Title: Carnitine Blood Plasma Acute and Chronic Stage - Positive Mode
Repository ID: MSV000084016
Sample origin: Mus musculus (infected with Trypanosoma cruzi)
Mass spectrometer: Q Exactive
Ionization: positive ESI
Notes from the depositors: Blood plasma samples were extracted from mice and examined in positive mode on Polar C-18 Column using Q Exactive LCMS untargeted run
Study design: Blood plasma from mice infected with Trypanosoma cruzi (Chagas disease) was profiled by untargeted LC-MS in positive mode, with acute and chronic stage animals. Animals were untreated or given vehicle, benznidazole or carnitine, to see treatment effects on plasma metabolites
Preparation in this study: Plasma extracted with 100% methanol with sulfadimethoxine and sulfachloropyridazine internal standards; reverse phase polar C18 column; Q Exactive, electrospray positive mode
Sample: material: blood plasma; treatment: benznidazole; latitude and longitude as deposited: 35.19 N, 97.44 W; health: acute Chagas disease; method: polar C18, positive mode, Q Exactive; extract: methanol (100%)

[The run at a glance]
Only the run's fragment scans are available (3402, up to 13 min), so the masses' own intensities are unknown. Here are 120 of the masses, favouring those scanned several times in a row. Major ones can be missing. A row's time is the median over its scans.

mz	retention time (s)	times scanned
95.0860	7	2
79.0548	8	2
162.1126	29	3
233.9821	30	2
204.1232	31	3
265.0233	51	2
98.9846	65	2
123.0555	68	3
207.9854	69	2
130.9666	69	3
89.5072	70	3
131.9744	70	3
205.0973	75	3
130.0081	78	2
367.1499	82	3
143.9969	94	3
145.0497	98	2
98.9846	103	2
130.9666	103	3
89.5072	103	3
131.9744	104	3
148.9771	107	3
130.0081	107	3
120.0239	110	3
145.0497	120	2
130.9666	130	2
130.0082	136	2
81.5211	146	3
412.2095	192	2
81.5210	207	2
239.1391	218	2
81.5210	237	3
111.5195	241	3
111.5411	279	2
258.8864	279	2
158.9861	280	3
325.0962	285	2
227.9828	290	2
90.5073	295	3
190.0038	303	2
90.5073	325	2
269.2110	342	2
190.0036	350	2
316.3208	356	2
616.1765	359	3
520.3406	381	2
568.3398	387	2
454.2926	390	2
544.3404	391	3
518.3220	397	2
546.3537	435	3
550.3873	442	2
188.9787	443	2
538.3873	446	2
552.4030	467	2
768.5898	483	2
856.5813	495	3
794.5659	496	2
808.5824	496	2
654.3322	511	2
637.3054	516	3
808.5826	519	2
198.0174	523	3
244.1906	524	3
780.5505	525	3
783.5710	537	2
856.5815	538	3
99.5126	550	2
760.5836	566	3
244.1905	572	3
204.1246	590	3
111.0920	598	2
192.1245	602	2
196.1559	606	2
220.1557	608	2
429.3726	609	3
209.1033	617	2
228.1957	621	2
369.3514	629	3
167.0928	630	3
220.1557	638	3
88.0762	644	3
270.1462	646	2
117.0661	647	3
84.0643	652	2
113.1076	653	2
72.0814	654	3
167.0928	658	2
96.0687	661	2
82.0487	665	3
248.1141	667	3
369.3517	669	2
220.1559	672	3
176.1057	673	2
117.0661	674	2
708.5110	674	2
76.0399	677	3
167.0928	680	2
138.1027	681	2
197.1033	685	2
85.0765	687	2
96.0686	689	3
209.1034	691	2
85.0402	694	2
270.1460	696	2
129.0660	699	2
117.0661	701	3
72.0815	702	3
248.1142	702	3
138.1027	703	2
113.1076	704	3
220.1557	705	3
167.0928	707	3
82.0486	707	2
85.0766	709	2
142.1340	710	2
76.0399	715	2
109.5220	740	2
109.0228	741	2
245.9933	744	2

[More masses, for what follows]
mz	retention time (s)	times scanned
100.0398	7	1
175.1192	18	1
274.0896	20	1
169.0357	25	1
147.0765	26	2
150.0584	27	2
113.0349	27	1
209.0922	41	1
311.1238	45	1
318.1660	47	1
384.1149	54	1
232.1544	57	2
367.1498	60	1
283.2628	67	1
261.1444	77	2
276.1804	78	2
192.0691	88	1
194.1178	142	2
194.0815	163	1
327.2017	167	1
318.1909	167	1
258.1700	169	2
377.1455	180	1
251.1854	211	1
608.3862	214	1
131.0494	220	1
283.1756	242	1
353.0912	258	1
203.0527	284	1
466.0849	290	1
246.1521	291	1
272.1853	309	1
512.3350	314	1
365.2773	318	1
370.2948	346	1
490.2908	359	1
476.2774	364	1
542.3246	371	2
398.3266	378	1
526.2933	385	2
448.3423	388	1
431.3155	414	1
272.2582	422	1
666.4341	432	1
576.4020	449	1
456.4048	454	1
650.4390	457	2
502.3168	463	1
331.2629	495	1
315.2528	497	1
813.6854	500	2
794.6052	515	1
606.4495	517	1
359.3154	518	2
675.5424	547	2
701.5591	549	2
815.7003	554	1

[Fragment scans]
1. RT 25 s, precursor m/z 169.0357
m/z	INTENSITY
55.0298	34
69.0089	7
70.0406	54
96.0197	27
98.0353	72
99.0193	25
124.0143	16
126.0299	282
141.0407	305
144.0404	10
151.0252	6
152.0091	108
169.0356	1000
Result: C5H4N4O3, seen as [M+H]+. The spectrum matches Uric acid, O=c1[nH]c(=O)c2[nH]c(=O)[nH]c2[nH]1 (MSI level 2).
Assigned peaks:
  169.0356 C5H5N4O3+ (precursor)
  151.0252 C5H3N4O2+ (H2O lost)
  141.0407 C4H5N4O2+ (CO lost)
  126.0299 C4H4N3O2+ (HNCO lost)
  124.0143 C4H2N3O2+ (CH3NO lost)
  99.0193 C3H3N2O2+ (C2H2N2O lost)
  98.0353 C3H4N3O+ (C2HNO2 lost)
  96.0197 C3H2N3O+ (C2H3NO2 lost)
  69.0089 C2HN2O+
  55.0298 C2H3N2+

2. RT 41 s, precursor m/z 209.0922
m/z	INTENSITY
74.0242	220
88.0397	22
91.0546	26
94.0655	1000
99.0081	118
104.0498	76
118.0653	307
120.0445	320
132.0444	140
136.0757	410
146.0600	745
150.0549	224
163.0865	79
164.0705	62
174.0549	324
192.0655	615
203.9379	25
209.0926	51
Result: Putatively Kynurenine (C10H12N2O3, [M+H]+): Nc1ccccc1C(=O)CC(N)C(=O)O.
Assigned peaks:
  209.0926 C10H13N2O3+ (precursor)
  192.0655 C10H10NO3+ (NH3 lost)
  174.0549 C10H8NO2+ (H2O + NH3 lost)
  164.0705 C9H10NO2+ (CH3NO lost)
  163.0865 C9H11N2O+ (CH2O2 lost)
  150.0549 C8H8NO2+ (C2H5NO lost)
  146.0600 C9H8NO+ (CH5NO2 lost)
  136.0757 C8H10NO+ (C2H3NO2 lost)
  132.0444 C8H6NO+ (C2H7NO2 lost)
  120.0445 C7H6NO+ (C3H7NO2 lost)
  118.0653 C8H8N+ (C2H5NO3 lost)
  104.0498 C7H6N+
  99.0081 C4H3O3+
  94.0655 C6H8N+
  88.0397 C3H6NO2+
  74.0242 C2H4NO2+

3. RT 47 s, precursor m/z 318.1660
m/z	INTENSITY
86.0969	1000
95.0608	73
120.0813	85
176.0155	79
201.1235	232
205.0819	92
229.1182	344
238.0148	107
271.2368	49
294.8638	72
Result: [M+H]+ of C13H23N3O6; a weak lead is Ile-Asp-Ala, CCC(C)C(N)C(=O)NC(CC(=O)O)C(=O)NC(C)C(=O)O or something close to it. Class: Polypeptides.
Ranked candidates for C13H23N3O6 [M+H]+:
  Ile-Asp-Ala, CCC(C)C(N)C(=O)NC(CC(=O)O)C(=O)NC(C)C(=O)O, p=43%
  Leu-Asp-Ala, CC(C)CC(N)C(=O)NC(CC(=O)O)C(=O)NC(C)C(=O)O, p=9%
  none of these, p=48%
Assigned peaks:
  229.1182 C10H17N2O4+ (C3H7NO2 lost)
  205.0819 C7H13N2O5+
  201.1235 C9H17N2O3+
  120.0813 C8H10N+
  95.0608 C5H7N2+
  86.0969 C5H12N+

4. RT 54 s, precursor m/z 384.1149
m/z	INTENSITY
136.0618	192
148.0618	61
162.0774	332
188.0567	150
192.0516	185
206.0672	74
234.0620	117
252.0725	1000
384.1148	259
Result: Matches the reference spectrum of S-N6-succinyladenosine. Formula C14H17N5O8, ion [M+H]+, structure O=C(O)CC(Nc1ncnc2c1ncn2C1OC(CO)C(O)C1O)C(=O)O.
Assigned peaks:
  384.1148 C14H18N5O8+ (precursor)
  136.0618 C5H6N5+ protonated adenine

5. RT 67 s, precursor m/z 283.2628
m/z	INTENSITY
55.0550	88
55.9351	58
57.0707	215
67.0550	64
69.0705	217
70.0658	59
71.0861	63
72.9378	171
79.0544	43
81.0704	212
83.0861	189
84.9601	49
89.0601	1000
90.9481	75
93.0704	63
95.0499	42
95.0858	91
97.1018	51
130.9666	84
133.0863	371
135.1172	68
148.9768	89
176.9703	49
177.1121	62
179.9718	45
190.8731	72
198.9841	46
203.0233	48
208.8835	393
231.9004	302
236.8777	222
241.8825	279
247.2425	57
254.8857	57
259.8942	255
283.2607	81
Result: A weak lead: FA 18:1, C18H34O2, [M+H]+.

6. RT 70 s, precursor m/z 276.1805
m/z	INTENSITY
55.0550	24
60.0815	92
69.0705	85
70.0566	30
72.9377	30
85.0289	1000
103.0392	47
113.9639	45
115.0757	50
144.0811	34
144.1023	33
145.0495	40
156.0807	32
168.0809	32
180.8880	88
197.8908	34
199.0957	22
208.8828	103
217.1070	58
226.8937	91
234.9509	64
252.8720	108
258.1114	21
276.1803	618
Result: acylcarnitine; CAR 6:0;O; C13H25NO5; [M+H]+.
Assigned peaks:
  276.1803 C13H26NO5+ (precursor)
  217.1070 C10H17O5+ (C3H9N lost)
  145.0495 C6H9O4+
  115.0757 C6H11O2+
  103.0392 C4H7O3+
  85.0289 C4H5O2+
  69.0705 C5H9+
  60.0815 C3H10N+

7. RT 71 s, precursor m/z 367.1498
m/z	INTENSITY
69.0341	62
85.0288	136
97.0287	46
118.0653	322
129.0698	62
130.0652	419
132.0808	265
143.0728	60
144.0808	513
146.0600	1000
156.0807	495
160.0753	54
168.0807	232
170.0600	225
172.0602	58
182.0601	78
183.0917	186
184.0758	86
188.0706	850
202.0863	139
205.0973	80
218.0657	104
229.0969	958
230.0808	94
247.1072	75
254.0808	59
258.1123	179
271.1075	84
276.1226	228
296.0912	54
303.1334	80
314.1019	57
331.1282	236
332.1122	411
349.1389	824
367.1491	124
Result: [M+H]+ of C17H22N2O7. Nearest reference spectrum 1-beta-D-Glucopyranosyl-L-tryptophan, NC(Cc1cn(C2OC(CO)C(O)C(O)C2O)c2ccccc12)C(=O)O; the fit is partial, so an isomer is as likely.
Assigned peaks:
  367.1491 C17H23N2O7+ (precursor)
  314.1019 C17H16NO5+ (2 H2O + NH3 lost)
  303.1334 C16H19N2O4+ (CH2O2 + H2O lost)
  276.1226 C15H18NO4+ (C2H5NO3 lost)
  258.1123 C15H16NO3+
  230.0808 C13H12NO3+
  229.0969 C13H13N2O2+
  218.0657 C8H12NO6+
  202.0863 C12H12NO2+
  188.0706 C11H10NO2+
  184.0758 C12H10NO+
  183.0917 C12H11N2+
  182.0601 C12H8NO+
  172.0602 C7H10NO4+
  170.0600 C11H8NO+
  168.0807 C12H10N+
  160.0753 C10H10NO+
  156.0807 C11H10N+
  146.0600 C9H8NO+
  144.0808 C10H10N+
  132.0808 C9H10N+
  130.0652 C9H8N+
  129.0698 C10H9+
  118.0653 C8H8N+
  85.0288 C4H5O2+

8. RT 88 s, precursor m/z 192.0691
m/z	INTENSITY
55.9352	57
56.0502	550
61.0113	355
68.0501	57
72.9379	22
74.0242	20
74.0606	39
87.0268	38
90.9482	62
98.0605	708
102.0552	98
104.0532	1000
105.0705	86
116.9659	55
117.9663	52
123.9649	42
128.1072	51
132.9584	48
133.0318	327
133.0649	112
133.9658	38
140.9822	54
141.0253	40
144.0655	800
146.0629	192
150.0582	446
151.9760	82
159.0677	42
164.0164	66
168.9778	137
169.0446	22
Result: Neutral formula C7H13NO3S ([M+H]+); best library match N-acetyl-dl-methionine, SMILES CSCCC(NC(C)=O)C(=O)O. The isomer CCCC(=O)NC(CS)C(=O)O fits about as well.
Assigned peaks:
  150.0582 C5H12NO2S+ (C2H2O lost)
  146.0629 C6H12NOS+ (CH2O2 lost)
  144.0655 C6H10NO3+ (CH4S lost)
  133.0318 C5H9O2S+ (C2H5NO lost)
  104.0532 C4H10NS+ (C3H4O3 lost)
  102.0552 C4H8NO2+ (C3H6OS lost)
  98.0605 C5H8NO+ (C2H6O2S lost)
  87.0268 C4H7S+
  74.0606 C3H8NO+
  74.0242 C2H4NO2+
  68.0501 C4H6N+
  61.0113 C2H5S+
  56.0502 C3H6N+

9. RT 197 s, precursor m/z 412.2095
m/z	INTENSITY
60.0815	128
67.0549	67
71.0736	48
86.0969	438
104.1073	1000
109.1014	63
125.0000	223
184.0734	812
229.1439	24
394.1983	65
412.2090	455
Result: A weak lead: LPC 9:1;O, C17H34NO8P, [M+H]+.
Assigned peaks:
  412.2090 C17H35NO8P+ (precursor)
  394.1983 C17H33NO7P+ (H2O lost)
  184.0734 C5H15NO4P+
  125.0000 C2H6O4P+
  109.1014 C8H13+
  104.1073 C5H14NO+
  86.0969 C5H12N+
  67.0549 C5H7+
  60.0815 C3H10N+

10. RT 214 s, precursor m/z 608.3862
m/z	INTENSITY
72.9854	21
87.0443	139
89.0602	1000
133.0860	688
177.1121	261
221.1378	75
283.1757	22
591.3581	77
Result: C26H54O14, [M+NH4]+: HO-PEG13-OH or an isomer (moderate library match). OCCOCCOCCOCCOCCOCCOCCOCCOCCOCCOCCOCCOCCO.
Assigned peaks:
  177.1121 C8H17O4+
  133.0860 C6H13O3+
  89.0602 C4H9O2+
  87.0443 C4H7O2+

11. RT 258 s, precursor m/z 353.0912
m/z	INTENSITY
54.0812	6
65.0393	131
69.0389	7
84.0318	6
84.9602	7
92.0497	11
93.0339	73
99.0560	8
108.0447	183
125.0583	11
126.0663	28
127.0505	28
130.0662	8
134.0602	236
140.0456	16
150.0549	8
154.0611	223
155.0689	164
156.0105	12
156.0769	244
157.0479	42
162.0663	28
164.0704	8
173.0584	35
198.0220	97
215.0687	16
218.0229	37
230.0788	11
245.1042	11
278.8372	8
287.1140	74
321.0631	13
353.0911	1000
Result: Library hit: N4-Acetylsulfadimethoxine; C14H16N4O5S; [M+H]+; COc1cc(OC)nc(NS(=O)(=O)c2ccc(NC(C)=O)cc2)n1.
Assigned peaks:
  353.0911 C14H17N4O5S+ (precursor)
  287.1140 C14H15N4O3+ (H2O2S lost)
  245.1042 C12H13N4O2+
  230.0788 C8H12N3O5+
  198.0220 C8H8NO3S+
  173.0584 C9H7N3O+•
  162.0663 C8H8N3O+
  157.0479 C5H7N3O3+•
  156.0769 C6H10N3O2+
  155.0689 C6H9N3O2+•
  154.0611 C6H8N3O2+
  150.0549 C8H8NO2+
  140.0456 C5H6N3O2+
  134.0602 C8H8NO+
  127.0505 C5H7N2O2+
  126.0663 C5H8N3O+
  108.0447 C6H6NO+
  93.0339 C6H5O+
  92.0497 C6H6N+
  65.0393 C5H5+

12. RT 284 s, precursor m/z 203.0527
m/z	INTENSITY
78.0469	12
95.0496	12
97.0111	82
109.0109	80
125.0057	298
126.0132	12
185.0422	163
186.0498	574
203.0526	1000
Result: Putatively Diphenylsulfoxide (C12H10OS, [M+H]+): O=S(c1ccccc1)c1ccccc1.
Assigned peaks:
  203.0526 C12H11OS+ (precursor)
  186.0498 C12H10S+•
  185.0422 C12H9S+ (H2O lost)
  125.0057 C6H5OS+ (C6H6 lost)
  109.0109 C6H5S+ (C6H6O lost)
  97.0111 C5H5S+
  95.0496 C6H7O+

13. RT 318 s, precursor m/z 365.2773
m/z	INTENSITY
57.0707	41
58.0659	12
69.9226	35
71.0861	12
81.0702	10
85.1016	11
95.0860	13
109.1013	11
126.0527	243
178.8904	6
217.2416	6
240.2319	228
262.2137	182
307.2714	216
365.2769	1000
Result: [M+Na]+ of C19H38N2O3: Lauramidopropyl betaine, CCCCCCCCCCCC(=O)NCCC[N+](C)(C)CC(=O)[O-], or an isomer much like it. Class: Carboxylic acids and derivatives.
Assigned peaks:
  365.2769 C19H38N2NaO3+ (precursor)
  307.2714 C17H36N2NaO+ (C2H2O2 lost)
  262.2137 C15H29NNaO+
  240.2319 C15H30NO+
  126.0527 C4H9NNaO2+
  109.1013 C8H13+
  95.0860 C7H11+
  85.1016 C6H13+
  81.0702 C6H9+
  71.0861 C5H11+
  58.0659 C3H8N+
  57.0707 C4H9+

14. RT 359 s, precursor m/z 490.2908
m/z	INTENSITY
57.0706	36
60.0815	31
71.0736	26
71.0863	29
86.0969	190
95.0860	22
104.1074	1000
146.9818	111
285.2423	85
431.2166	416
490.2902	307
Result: LPC 14:0, C22H46NO7P, [M+Na]+ (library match).
Assigned peaks:
  490.2902 C22H46NNaO7P+ (precursor)
  431.2166 C19H37NaO7P+ (C3H9N lost)
  285.2423 C17H33O3+
  146.9818 C2H5NaO4P+
  104.1074 C5H14NO+
  86.0969 C5H12N+

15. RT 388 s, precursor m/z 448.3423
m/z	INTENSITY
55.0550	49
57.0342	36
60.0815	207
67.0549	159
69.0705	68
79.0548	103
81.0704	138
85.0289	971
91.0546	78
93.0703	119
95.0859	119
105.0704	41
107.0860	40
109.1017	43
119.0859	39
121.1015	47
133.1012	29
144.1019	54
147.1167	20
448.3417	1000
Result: C27H45NO4, seen as [M+H]+: CAR 20:4.
Assigned peaks:
  448.3417 C27H46NO4+ (precursor)
  147.1167 C11H15+
  144.1019 C7H14NO2+
  133.1012 C10H13+
  121.1015 C9H13+
  119.0859 C9H11+
  109.1017 C8H13+
  107.0860 C8H11+
  105.0704 C8H9+
  95.0859 C7H11+
  93.0703 C7H9+
  91.0546 C7H7+
  85.0289 C4H5O2+
  81.0704 C6H9+
  79.0548 C6H7+
  69.0705 C5H9+
  67.0549 C5H7+
  60.0815 C3H10N+
  57.0342 C3H5O+
  55.0550 C4H7+

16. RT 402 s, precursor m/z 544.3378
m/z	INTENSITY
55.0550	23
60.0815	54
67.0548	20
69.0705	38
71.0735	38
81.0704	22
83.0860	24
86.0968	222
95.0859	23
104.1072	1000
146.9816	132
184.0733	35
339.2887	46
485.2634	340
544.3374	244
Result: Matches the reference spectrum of LPC 18:1: C26H52NO7P, ion [M+Na]+.
Assigned peaks:
  544.3374 C26H52NNaO7P+ (precursor)
  485.2634 C23H43NaO7P+ (C3H9N lost)
  339.2887 C19H40NaO3+
  146.9816 C2H5NaO4P+
  104.1072 C5H14NO+
  95.0859 C7H11+
  86.0968 C5H12N+
  83.0860 C6H11+
  81.0704 C6H9+

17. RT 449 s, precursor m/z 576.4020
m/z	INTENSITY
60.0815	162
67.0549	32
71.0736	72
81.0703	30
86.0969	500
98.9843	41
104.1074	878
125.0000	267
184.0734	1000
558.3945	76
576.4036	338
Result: Lipid: LPC 22:2 (C30H58NO7P, [M+H]+).
Assigned peaks:
  576.4036 C30H59NO7P+ (precursor)
  558.3945 C30H57NO6P+ (H2O lost)
  184.0734 C5H15NO4P+
  125.0000 C2H6O4P+
  104.1074 C5H14NO+
  98.9843 H4O4P+
  86.0969 C5H12N+
  60.0815 C3H10N+

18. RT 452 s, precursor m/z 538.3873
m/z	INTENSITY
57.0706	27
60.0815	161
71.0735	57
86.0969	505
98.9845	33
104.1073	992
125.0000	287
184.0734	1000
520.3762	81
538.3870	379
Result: lysophosphatidylcholine; LPC 19:0; C27H56NO7P; [M+H]+.
Assigned peaks:
  538.3870 C27H57NO7P+ (precursor)
  520.3762 C27H55NO6P+ (H2O lost)
  184.0734 C5H15NO4P+
  125.0000 C2H6O4P+
  104.1073 C5H14NO+
  86.0969 C5H12N+
  60.0815 C3H10N+

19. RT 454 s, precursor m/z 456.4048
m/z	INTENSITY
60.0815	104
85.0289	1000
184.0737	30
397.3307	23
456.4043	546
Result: Lipid: CAR 20:0 (C27H53NO4, [M+H]+).
Assigned peaks:
  456.4043 C27H54NO4+ (precursor)
  85.0289 C4H5O2+
  60.0815 C3H10N+

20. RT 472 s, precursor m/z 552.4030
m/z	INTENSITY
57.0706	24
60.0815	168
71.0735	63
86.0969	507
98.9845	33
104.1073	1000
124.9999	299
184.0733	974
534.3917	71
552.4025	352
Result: [M+H]+ of LPC 20:0, C28H58NO7P (rule-based lipid annotation).
Assigned peaks:
  552.4025 C28H59NO7P+ (precursor)
  534.3917 C28H57NO6P+ (H2O lost)
  184.0733 C5H15NO4P+
  124.9999 C2H6O4P+
  104.1073 C5H14NO+
  86.0969 C5H12N+
  60.0815 C3H10N+

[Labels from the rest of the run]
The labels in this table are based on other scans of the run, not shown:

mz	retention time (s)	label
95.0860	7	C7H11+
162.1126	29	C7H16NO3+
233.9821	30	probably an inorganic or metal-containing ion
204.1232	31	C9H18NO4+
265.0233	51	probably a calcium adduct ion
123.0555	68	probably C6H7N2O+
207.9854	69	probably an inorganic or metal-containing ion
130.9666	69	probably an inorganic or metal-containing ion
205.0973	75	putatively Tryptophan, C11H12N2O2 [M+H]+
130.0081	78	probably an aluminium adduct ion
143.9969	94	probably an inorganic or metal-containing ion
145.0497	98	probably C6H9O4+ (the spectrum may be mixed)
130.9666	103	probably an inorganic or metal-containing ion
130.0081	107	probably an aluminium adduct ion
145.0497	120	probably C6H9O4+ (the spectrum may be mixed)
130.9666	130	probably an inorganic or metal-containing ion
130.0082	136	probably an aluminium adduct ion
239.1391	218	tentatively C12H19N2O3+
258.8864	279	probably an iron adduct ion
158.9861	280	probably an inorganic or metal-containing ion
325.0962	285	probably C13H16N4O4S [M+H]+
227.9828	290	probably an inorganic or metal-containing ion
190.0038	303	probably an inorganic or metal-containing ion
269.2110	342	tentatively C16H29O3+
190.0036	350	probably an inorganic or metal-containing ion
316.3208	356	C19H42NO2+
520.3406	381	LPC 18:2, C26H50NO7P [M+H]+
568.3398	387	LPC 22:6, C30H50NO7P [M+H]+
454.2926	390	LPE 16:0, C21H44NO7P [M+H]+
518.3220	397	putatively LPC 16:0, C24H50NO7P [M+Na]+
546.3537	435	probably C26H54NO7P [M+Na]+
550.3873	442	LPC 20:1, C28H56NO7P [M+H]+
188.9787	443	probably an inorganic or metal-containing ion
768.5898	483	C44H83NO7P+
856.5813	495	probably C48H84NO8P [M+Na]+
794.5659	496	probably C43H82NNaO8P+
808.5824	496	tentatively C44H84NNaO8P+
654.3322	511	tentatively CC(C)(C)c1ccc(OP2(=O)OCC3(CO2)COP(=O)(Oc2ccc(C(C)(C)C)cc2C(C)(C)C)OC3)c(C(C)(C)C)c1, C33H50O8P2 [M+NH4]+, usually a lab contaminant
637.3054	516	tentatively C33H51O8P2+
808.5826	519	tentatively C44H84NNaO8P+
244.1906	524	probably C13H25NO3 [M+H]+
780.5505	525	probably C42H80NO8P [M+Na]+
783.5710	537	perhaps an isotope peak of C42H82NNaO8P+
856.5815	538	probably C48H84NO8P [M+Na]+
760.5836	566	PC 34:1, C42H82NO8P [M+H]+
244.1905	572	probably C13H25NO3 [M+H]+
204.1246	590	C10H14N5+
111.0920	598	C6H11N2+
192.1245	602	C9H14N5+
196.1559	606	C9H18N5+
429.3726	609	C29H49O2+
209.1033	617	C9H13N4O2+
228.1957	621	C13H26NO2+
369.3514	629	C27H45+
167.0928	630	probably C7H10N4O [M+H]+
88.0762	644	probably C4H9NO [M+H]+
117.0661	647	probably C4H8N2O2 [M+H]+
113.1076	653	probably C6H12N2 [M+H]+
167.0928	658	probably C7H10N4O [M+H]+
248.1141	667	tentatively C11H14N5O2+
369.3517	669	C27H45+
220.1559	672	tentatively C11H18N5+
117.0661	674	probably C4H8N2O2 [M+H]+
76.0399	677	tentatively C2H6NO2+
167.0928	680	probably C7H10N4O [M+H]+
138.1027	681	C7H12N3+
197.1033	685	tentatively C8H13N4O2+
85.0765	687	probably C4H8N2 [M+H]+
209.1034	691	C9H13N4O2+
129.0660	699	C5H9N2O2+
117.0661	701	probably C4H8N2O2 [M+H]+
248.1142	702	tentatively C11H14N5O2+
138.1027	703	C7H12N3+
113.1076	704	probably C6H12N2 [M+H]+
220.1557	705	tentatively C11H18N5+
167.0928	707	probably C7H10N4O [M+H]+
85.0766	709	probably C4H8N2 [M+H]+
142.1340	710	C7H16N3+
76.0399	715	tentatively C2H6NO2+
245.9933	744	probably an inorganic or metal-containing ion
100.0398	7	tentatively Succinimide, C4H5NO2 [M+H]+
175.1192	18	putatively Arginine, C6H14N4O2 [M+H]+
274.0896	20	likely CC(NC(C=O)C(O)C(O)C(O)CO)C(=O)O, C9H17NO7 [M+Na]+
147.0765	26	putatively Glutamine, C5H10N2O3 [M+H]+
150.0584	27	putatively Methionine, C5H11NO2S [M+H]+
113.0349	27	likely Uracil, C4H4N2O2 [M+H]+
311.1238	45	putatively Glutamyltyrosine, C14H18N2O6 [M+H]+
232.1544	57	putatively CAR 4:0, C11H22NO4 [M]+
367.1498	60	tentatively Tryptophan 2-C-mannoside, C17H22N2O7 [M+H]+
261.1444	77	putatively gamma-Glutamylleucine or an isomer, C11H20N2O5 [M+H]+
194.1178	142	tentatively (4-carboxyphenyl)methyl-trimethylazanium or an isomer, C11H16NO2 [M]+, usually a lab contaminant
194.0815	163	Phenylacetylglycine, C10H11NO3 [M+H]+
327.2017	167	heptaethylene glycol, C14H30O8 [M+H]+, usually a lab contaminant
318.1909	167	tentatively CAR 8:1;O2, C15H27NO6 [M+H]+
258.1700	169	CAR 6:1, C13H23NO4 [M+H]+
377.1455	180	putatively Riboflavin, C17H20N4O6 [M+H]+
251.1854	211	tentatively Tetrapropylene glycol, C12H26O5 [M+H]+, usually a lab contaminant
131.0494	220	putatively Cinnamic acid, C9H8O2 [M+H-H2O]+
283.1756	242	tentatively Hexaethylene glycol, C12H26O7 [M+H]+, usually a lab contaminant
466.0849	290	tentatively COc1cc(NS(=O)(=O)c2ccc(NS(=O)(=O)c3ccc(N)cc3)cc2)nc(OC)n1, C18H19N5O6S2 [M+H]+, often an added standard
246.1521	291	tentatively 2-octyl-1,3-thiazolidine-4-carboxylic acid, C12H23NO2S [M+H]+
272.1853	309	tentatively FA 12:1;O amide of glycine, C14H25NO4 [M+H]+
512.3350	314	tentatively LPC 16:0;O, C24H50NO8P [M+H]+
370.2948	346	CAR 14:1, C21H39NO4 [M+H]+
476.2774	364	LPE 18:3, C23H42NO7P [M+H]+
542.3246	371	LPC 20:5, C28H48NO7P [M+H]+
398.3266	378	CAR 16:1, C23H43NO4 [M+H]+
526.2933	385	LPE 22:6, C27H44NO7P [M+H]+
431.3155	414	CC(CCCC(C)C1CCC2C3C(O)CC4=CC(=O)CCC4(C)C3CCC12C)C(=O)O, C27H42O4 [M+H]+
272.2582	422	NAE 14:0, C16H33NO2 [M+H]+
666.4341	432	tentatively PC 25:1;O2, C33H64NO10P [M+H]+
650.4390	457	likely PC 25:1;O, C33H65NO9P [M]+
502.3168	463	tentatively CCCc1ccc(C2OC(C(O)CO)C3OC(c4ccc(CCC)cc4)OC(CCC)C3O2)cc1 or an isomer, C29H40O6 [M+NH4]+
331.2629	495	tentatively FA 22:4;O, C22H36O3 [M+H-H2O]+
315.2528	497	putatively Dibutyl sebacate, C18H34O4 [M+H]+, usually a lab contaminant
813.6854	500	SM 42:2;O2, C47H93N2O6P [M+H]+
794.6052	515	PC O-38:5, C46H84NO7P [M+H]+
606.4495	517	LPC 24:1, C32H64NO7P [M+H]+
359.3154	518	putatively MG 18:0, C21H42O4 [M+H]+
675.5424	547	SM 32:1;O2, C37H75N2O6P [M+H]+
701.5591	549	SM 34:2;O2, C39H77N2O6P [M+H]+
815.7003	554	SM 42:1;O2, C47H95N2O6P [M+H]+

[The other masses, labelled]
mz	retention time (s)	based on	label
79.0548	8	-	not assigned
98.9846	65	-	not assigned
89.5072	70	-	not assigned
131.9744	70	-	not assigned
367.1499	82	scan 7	tentatively 1-beta-D-Glucopyranosyl-L-tryptophan or an isomer, C17H22N2O7 [M+H]+
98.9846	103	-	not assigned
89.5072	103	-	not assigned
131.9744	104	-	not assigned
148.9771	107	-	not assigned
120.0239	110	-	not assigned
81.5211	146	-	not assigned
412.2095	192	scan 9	tentatively LPC 9:1;O, C17H34NO8P [M+H]+
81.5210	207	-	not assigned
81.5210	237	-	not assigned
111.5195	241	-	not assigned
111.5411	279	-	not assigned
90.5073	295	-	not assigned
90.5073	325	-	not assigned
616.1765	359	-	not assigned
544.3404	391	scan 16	putatively LPC 18:1, C26H52NO7P [M+Na]+
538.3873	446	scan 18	LPC 19:0, C27H56NO7P [M+H]+
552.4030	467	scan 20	LPC 20:0, C28H58NO7P [M+H]+
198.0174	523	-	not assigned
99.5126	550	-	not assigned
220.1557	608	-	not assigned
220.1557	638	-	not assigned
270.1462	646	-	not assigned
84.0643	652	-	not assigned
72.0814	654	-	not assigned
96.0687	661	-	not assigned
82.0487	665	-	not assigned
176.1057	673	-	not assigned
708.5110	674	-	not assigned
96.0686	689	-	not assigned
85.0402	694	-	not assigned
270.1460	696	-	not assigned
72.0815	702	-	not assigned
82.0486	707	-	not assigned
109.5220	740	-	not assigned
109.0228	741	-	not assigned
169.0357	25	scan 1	putatively Uric acid, C5H4N4O3 [M+H]+
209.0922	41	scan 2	putatively Kynurenine, C10H12N2O3 [M+H]+
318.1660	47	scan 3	tentatively Ile-Asp-Ala or an isomer, C13H23N3O6 [M+H]+
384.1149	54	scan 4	putatively S-N6-succinyladenosine, C14H17N5O8 [M+H]+
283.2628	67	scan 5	tentatively FA 18:1, C18H34O2 [M+H]+
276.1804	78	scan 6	CAR 6:0;O, C13H25NO5 [M+H]+
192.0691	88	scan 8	putatively N-acetyl-dl-methionine or an isomer, C7H13NO3S [M+H]+
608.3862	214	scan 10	tentatively HO-PEG13-OH or an isomer, C26H54O14 [M+NH4]+, usually a lab contaminant
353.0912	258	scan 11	putatively N4-Acetylsulfadimethoxine, C14H16N4O5S [M+H]+
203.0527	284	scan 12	putatively Diphenylsulfoxide, C12H10OS [M+H]+, usually a lab contaminant
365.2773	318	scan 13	Lauramidopropyl betaine or an isomer, C19H38N2O3 [M+Na]+, usually a lab contaminant
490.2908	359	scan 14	putatively LPC 14:0, C22H46NO7P [M+Na]+
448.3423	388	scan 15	putatively CAR 20:4, C27H45NO4 [M+H]+
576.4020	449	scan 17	LPC 22:2, C30H58NO7P [M+H]+
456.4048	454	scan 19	CAR 20:0, C27H53NO4 [M+H]+

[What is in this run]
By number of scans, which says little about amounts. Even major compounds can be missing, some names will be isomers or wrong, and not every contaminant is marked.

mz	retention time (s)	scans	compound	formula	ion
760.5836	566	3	PC 34:1	C42H82NO8P	[M+H]+
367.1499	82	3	tentatively 1-beta-D-Glucopyranosyl-L-tryptophan or an isomer	C17H22N2O7	[M+H]+
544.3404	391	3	putatively LPC 18:1	C26H52NO7P	[M+Na]+
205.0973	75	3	putatively Tryptophan	C11H12N2O2	[M+H]+
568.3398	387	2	LPC 22:6	C30H50NO7P	[M+H]+
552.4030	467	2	LPC 20:0	C28H58NO7P	[M+H]+
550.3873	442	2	LPC 20:1	C28H56NO7P	[M+H]+
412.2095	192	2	tentatively LPC 9:1;O	C17H34NO8P	[M+H]+
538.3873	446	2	LPC 19:0	C27H56NO7P	[M+H]+
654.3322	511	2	tentatively CC(C)(C)c1ccc(OP2(=O)OCC3(CO2)COP(=O)(Oc2ccc(C(C)(C)C)cc2C(C)(C)C)OC3)c(C(C)(C)C)c1, usually a lab contaminant	C33H50O8P2	[M+NH4]+
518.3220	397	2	putatively LPC 16:0	C24H50NO7P	[M+Na]+
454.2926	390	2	LPE 16:0	C21H44NO7P	[M+H]+
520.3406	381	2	LPC 18:2	C26H50NO7P	[M+H]+
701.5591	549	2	SM 34:2;O2	C39H77N2O6P	[M+H]+
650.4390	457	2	likely PC 25:1;O	C33H65NO9P	[M]+
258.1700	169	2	CAR 6:1	C13H23NO4	[M+H]+
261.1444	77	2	putatively gamma-Glutamylleucine or an isomer	C11H20N2O5	[M+H]+
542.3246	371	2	LPC 20:5	C28H48NO7P	[M+H]+
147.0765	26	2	putatively Glutamine	C5H10N2O3	[M+H]+
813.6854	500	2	SM 42:2;O2	C47H93N2O6P	[M+H]+
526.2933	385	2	LPE 22:6	C27H44NO7P	[M+H]+
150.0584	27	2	putatively Methionine	C5H11NO2S	[M+H]+
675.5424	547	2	SM 32:1;O2	C37H75N2O6P	[M+H]+
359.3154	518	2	putatively MG 18:0	C21H42O4	[M+H]+
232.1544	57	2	putatively CAR 4:0	C11H22NO4	[M]+
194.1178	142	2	tentatively (4-carboxyphenyl)methyl-trimethylazanium or an isomer, usually a lab contaminant	C11H16NO2	[M]+
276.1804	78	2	CAR 6:0;O	C13H25NO5	[M+H]+
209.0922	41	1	putatively Kynurenine	C10H12N2O3	[M+H]+
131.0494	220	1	putatively Cinnamic acid	C9H8O2	[M+H-H2O]+
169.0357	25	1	putatively Uric acid	C5H4N4O3	[M+H]+
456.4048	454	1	CAR 20:0	C27H53NO4	[M+H]+
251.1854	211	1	tentatively Tetrapropylene glycol, usually a lab contaminant	C12H26O5	[M+H]+
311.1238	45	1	putatively Glutamyltyrosine	C14H18N2O6	[M+H]+
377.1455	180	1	putatively Riboflavin	C17H20N4O6	[M+H]+
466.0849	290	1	tentatively COc1cc(NS(=O)(=O)c2ccc(NS(=O)(=O)c3ccc(N)cc3)cc2)nc(OC)n1, often an added standard	C18H19N5O6S2	[M+H]+
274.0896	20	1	likely CC(NC(C=O)C(O)C(O)C(O)CO)C(=O)O	C9H17NO7	[M+Na]+
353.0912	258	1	putatively N4-Acetylsulfadimethoxine	C14H16N4O5S	[M+H]+
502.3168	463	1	tentatively CCCc1ccc(C2OC(C(O)CO)C3OC(c4ccc(CCC)cc4)OC(CCC)C3O2)cc1 or an isomer	C29H40O6	[M+NH4]+
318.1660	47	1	tentatively Ile-Asp-Ala or an isomer	C13H23N3O6	[M+H]+
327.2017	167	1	heptaethylene glycol, usually a lab contaminant	C14H30O8	[M+H]+
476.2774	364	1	LPE 18:3	C23H42NO7P	[M+H]+
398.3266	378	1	CAR 16:1	C23H43NO4	[M+H]+
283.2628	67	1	tentatively FA 18:1	C18H34O2	[M+H]+
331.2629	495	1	tentatively FA 22:4;O	C22H36O3	[M+H-H2O]+
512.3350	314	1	tentatively LPC 16:0;O	C24H50NO8P	[M+H]+
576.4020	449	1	LPC 22:2	C30H58NO7P	[M+H]+
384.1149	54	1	putatively S-N6-succinyladenosine	C14H17N5O8	[M+H]+
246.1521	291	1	tentatively 2-octyl-1,3-thiazolidine-4-carboxylic acid	C12H23NO2S	[M+H]+
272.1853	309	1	tentatively FA 12:1;O amide of glycine	C14H25NO4	[M+H]+
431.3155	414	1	CC(CCCC(C)C1CCC2C3C(O)CC4=CC(=O)CCC4(C)C3CCC12C)C(=O)O	C27H42O4	[M+H]+
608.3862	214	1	tentatively HO-PEG13-OH or an isomer, usually a lab contaminant	C26H54O14	[M+NH4]+
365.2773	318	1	Lauramidopropyl betaine or an isomer, usually a lab contaminant	C19H38N2O3	[M+Na]+
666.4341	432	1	tentatively PC 25:1;O2	C33H64NO10P	[M+H]+
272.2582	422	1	NAE 14:0	C16H33NO2	[M+H]+
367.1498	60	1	tentatively Tryptophan 2-C-mannoside	C17H22N2O7	[M+H]+
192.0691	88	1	putatively N-acetyl-dl-methionine or an isomer	C7H13NO3S	[M+H]+
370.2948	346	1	CAR 14:1	C21H39NO4	[M+H]+
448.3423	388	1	putatively CAR 20:4	C27H45NO4	[M+H]+
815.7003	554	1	SM 42:1;O2	C47H95N2O6P	[M+H]+
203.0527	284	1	putatively Diphenylsulfoxide, usually a lab contaminant	C12H10OS	[M+H]+
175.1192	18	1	putatively Arginine	C6H14N4O2	[M+H]+
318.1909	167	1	tentatively CAR 8:1;O2	C15H27NO6	[M+H]+
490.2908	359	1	putatively LPC 14:0	C22H46NO7P	[M+Na]+
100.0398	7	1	tentatively Succinimide	C4H5NO2	[M+H]+
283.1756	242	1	tentatively Hexaethylene glycol, usually a lab contaminant	C12H26O7	[M+H]+
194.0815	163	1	Phenylacetylglycine	C10H11NO3	[M+H]+
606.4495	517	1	LPC 24:1	C32H64NO7P	[M+H]+
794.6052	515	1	PC O-38:5	C46H84NO7P	[M+H]+
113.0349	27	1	likely Uracil	C4H4N2O2	[M+H]+
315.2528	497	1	putatively Dibutyl sebacate, usually a lab contaminant	C18H34O4	[M+H]+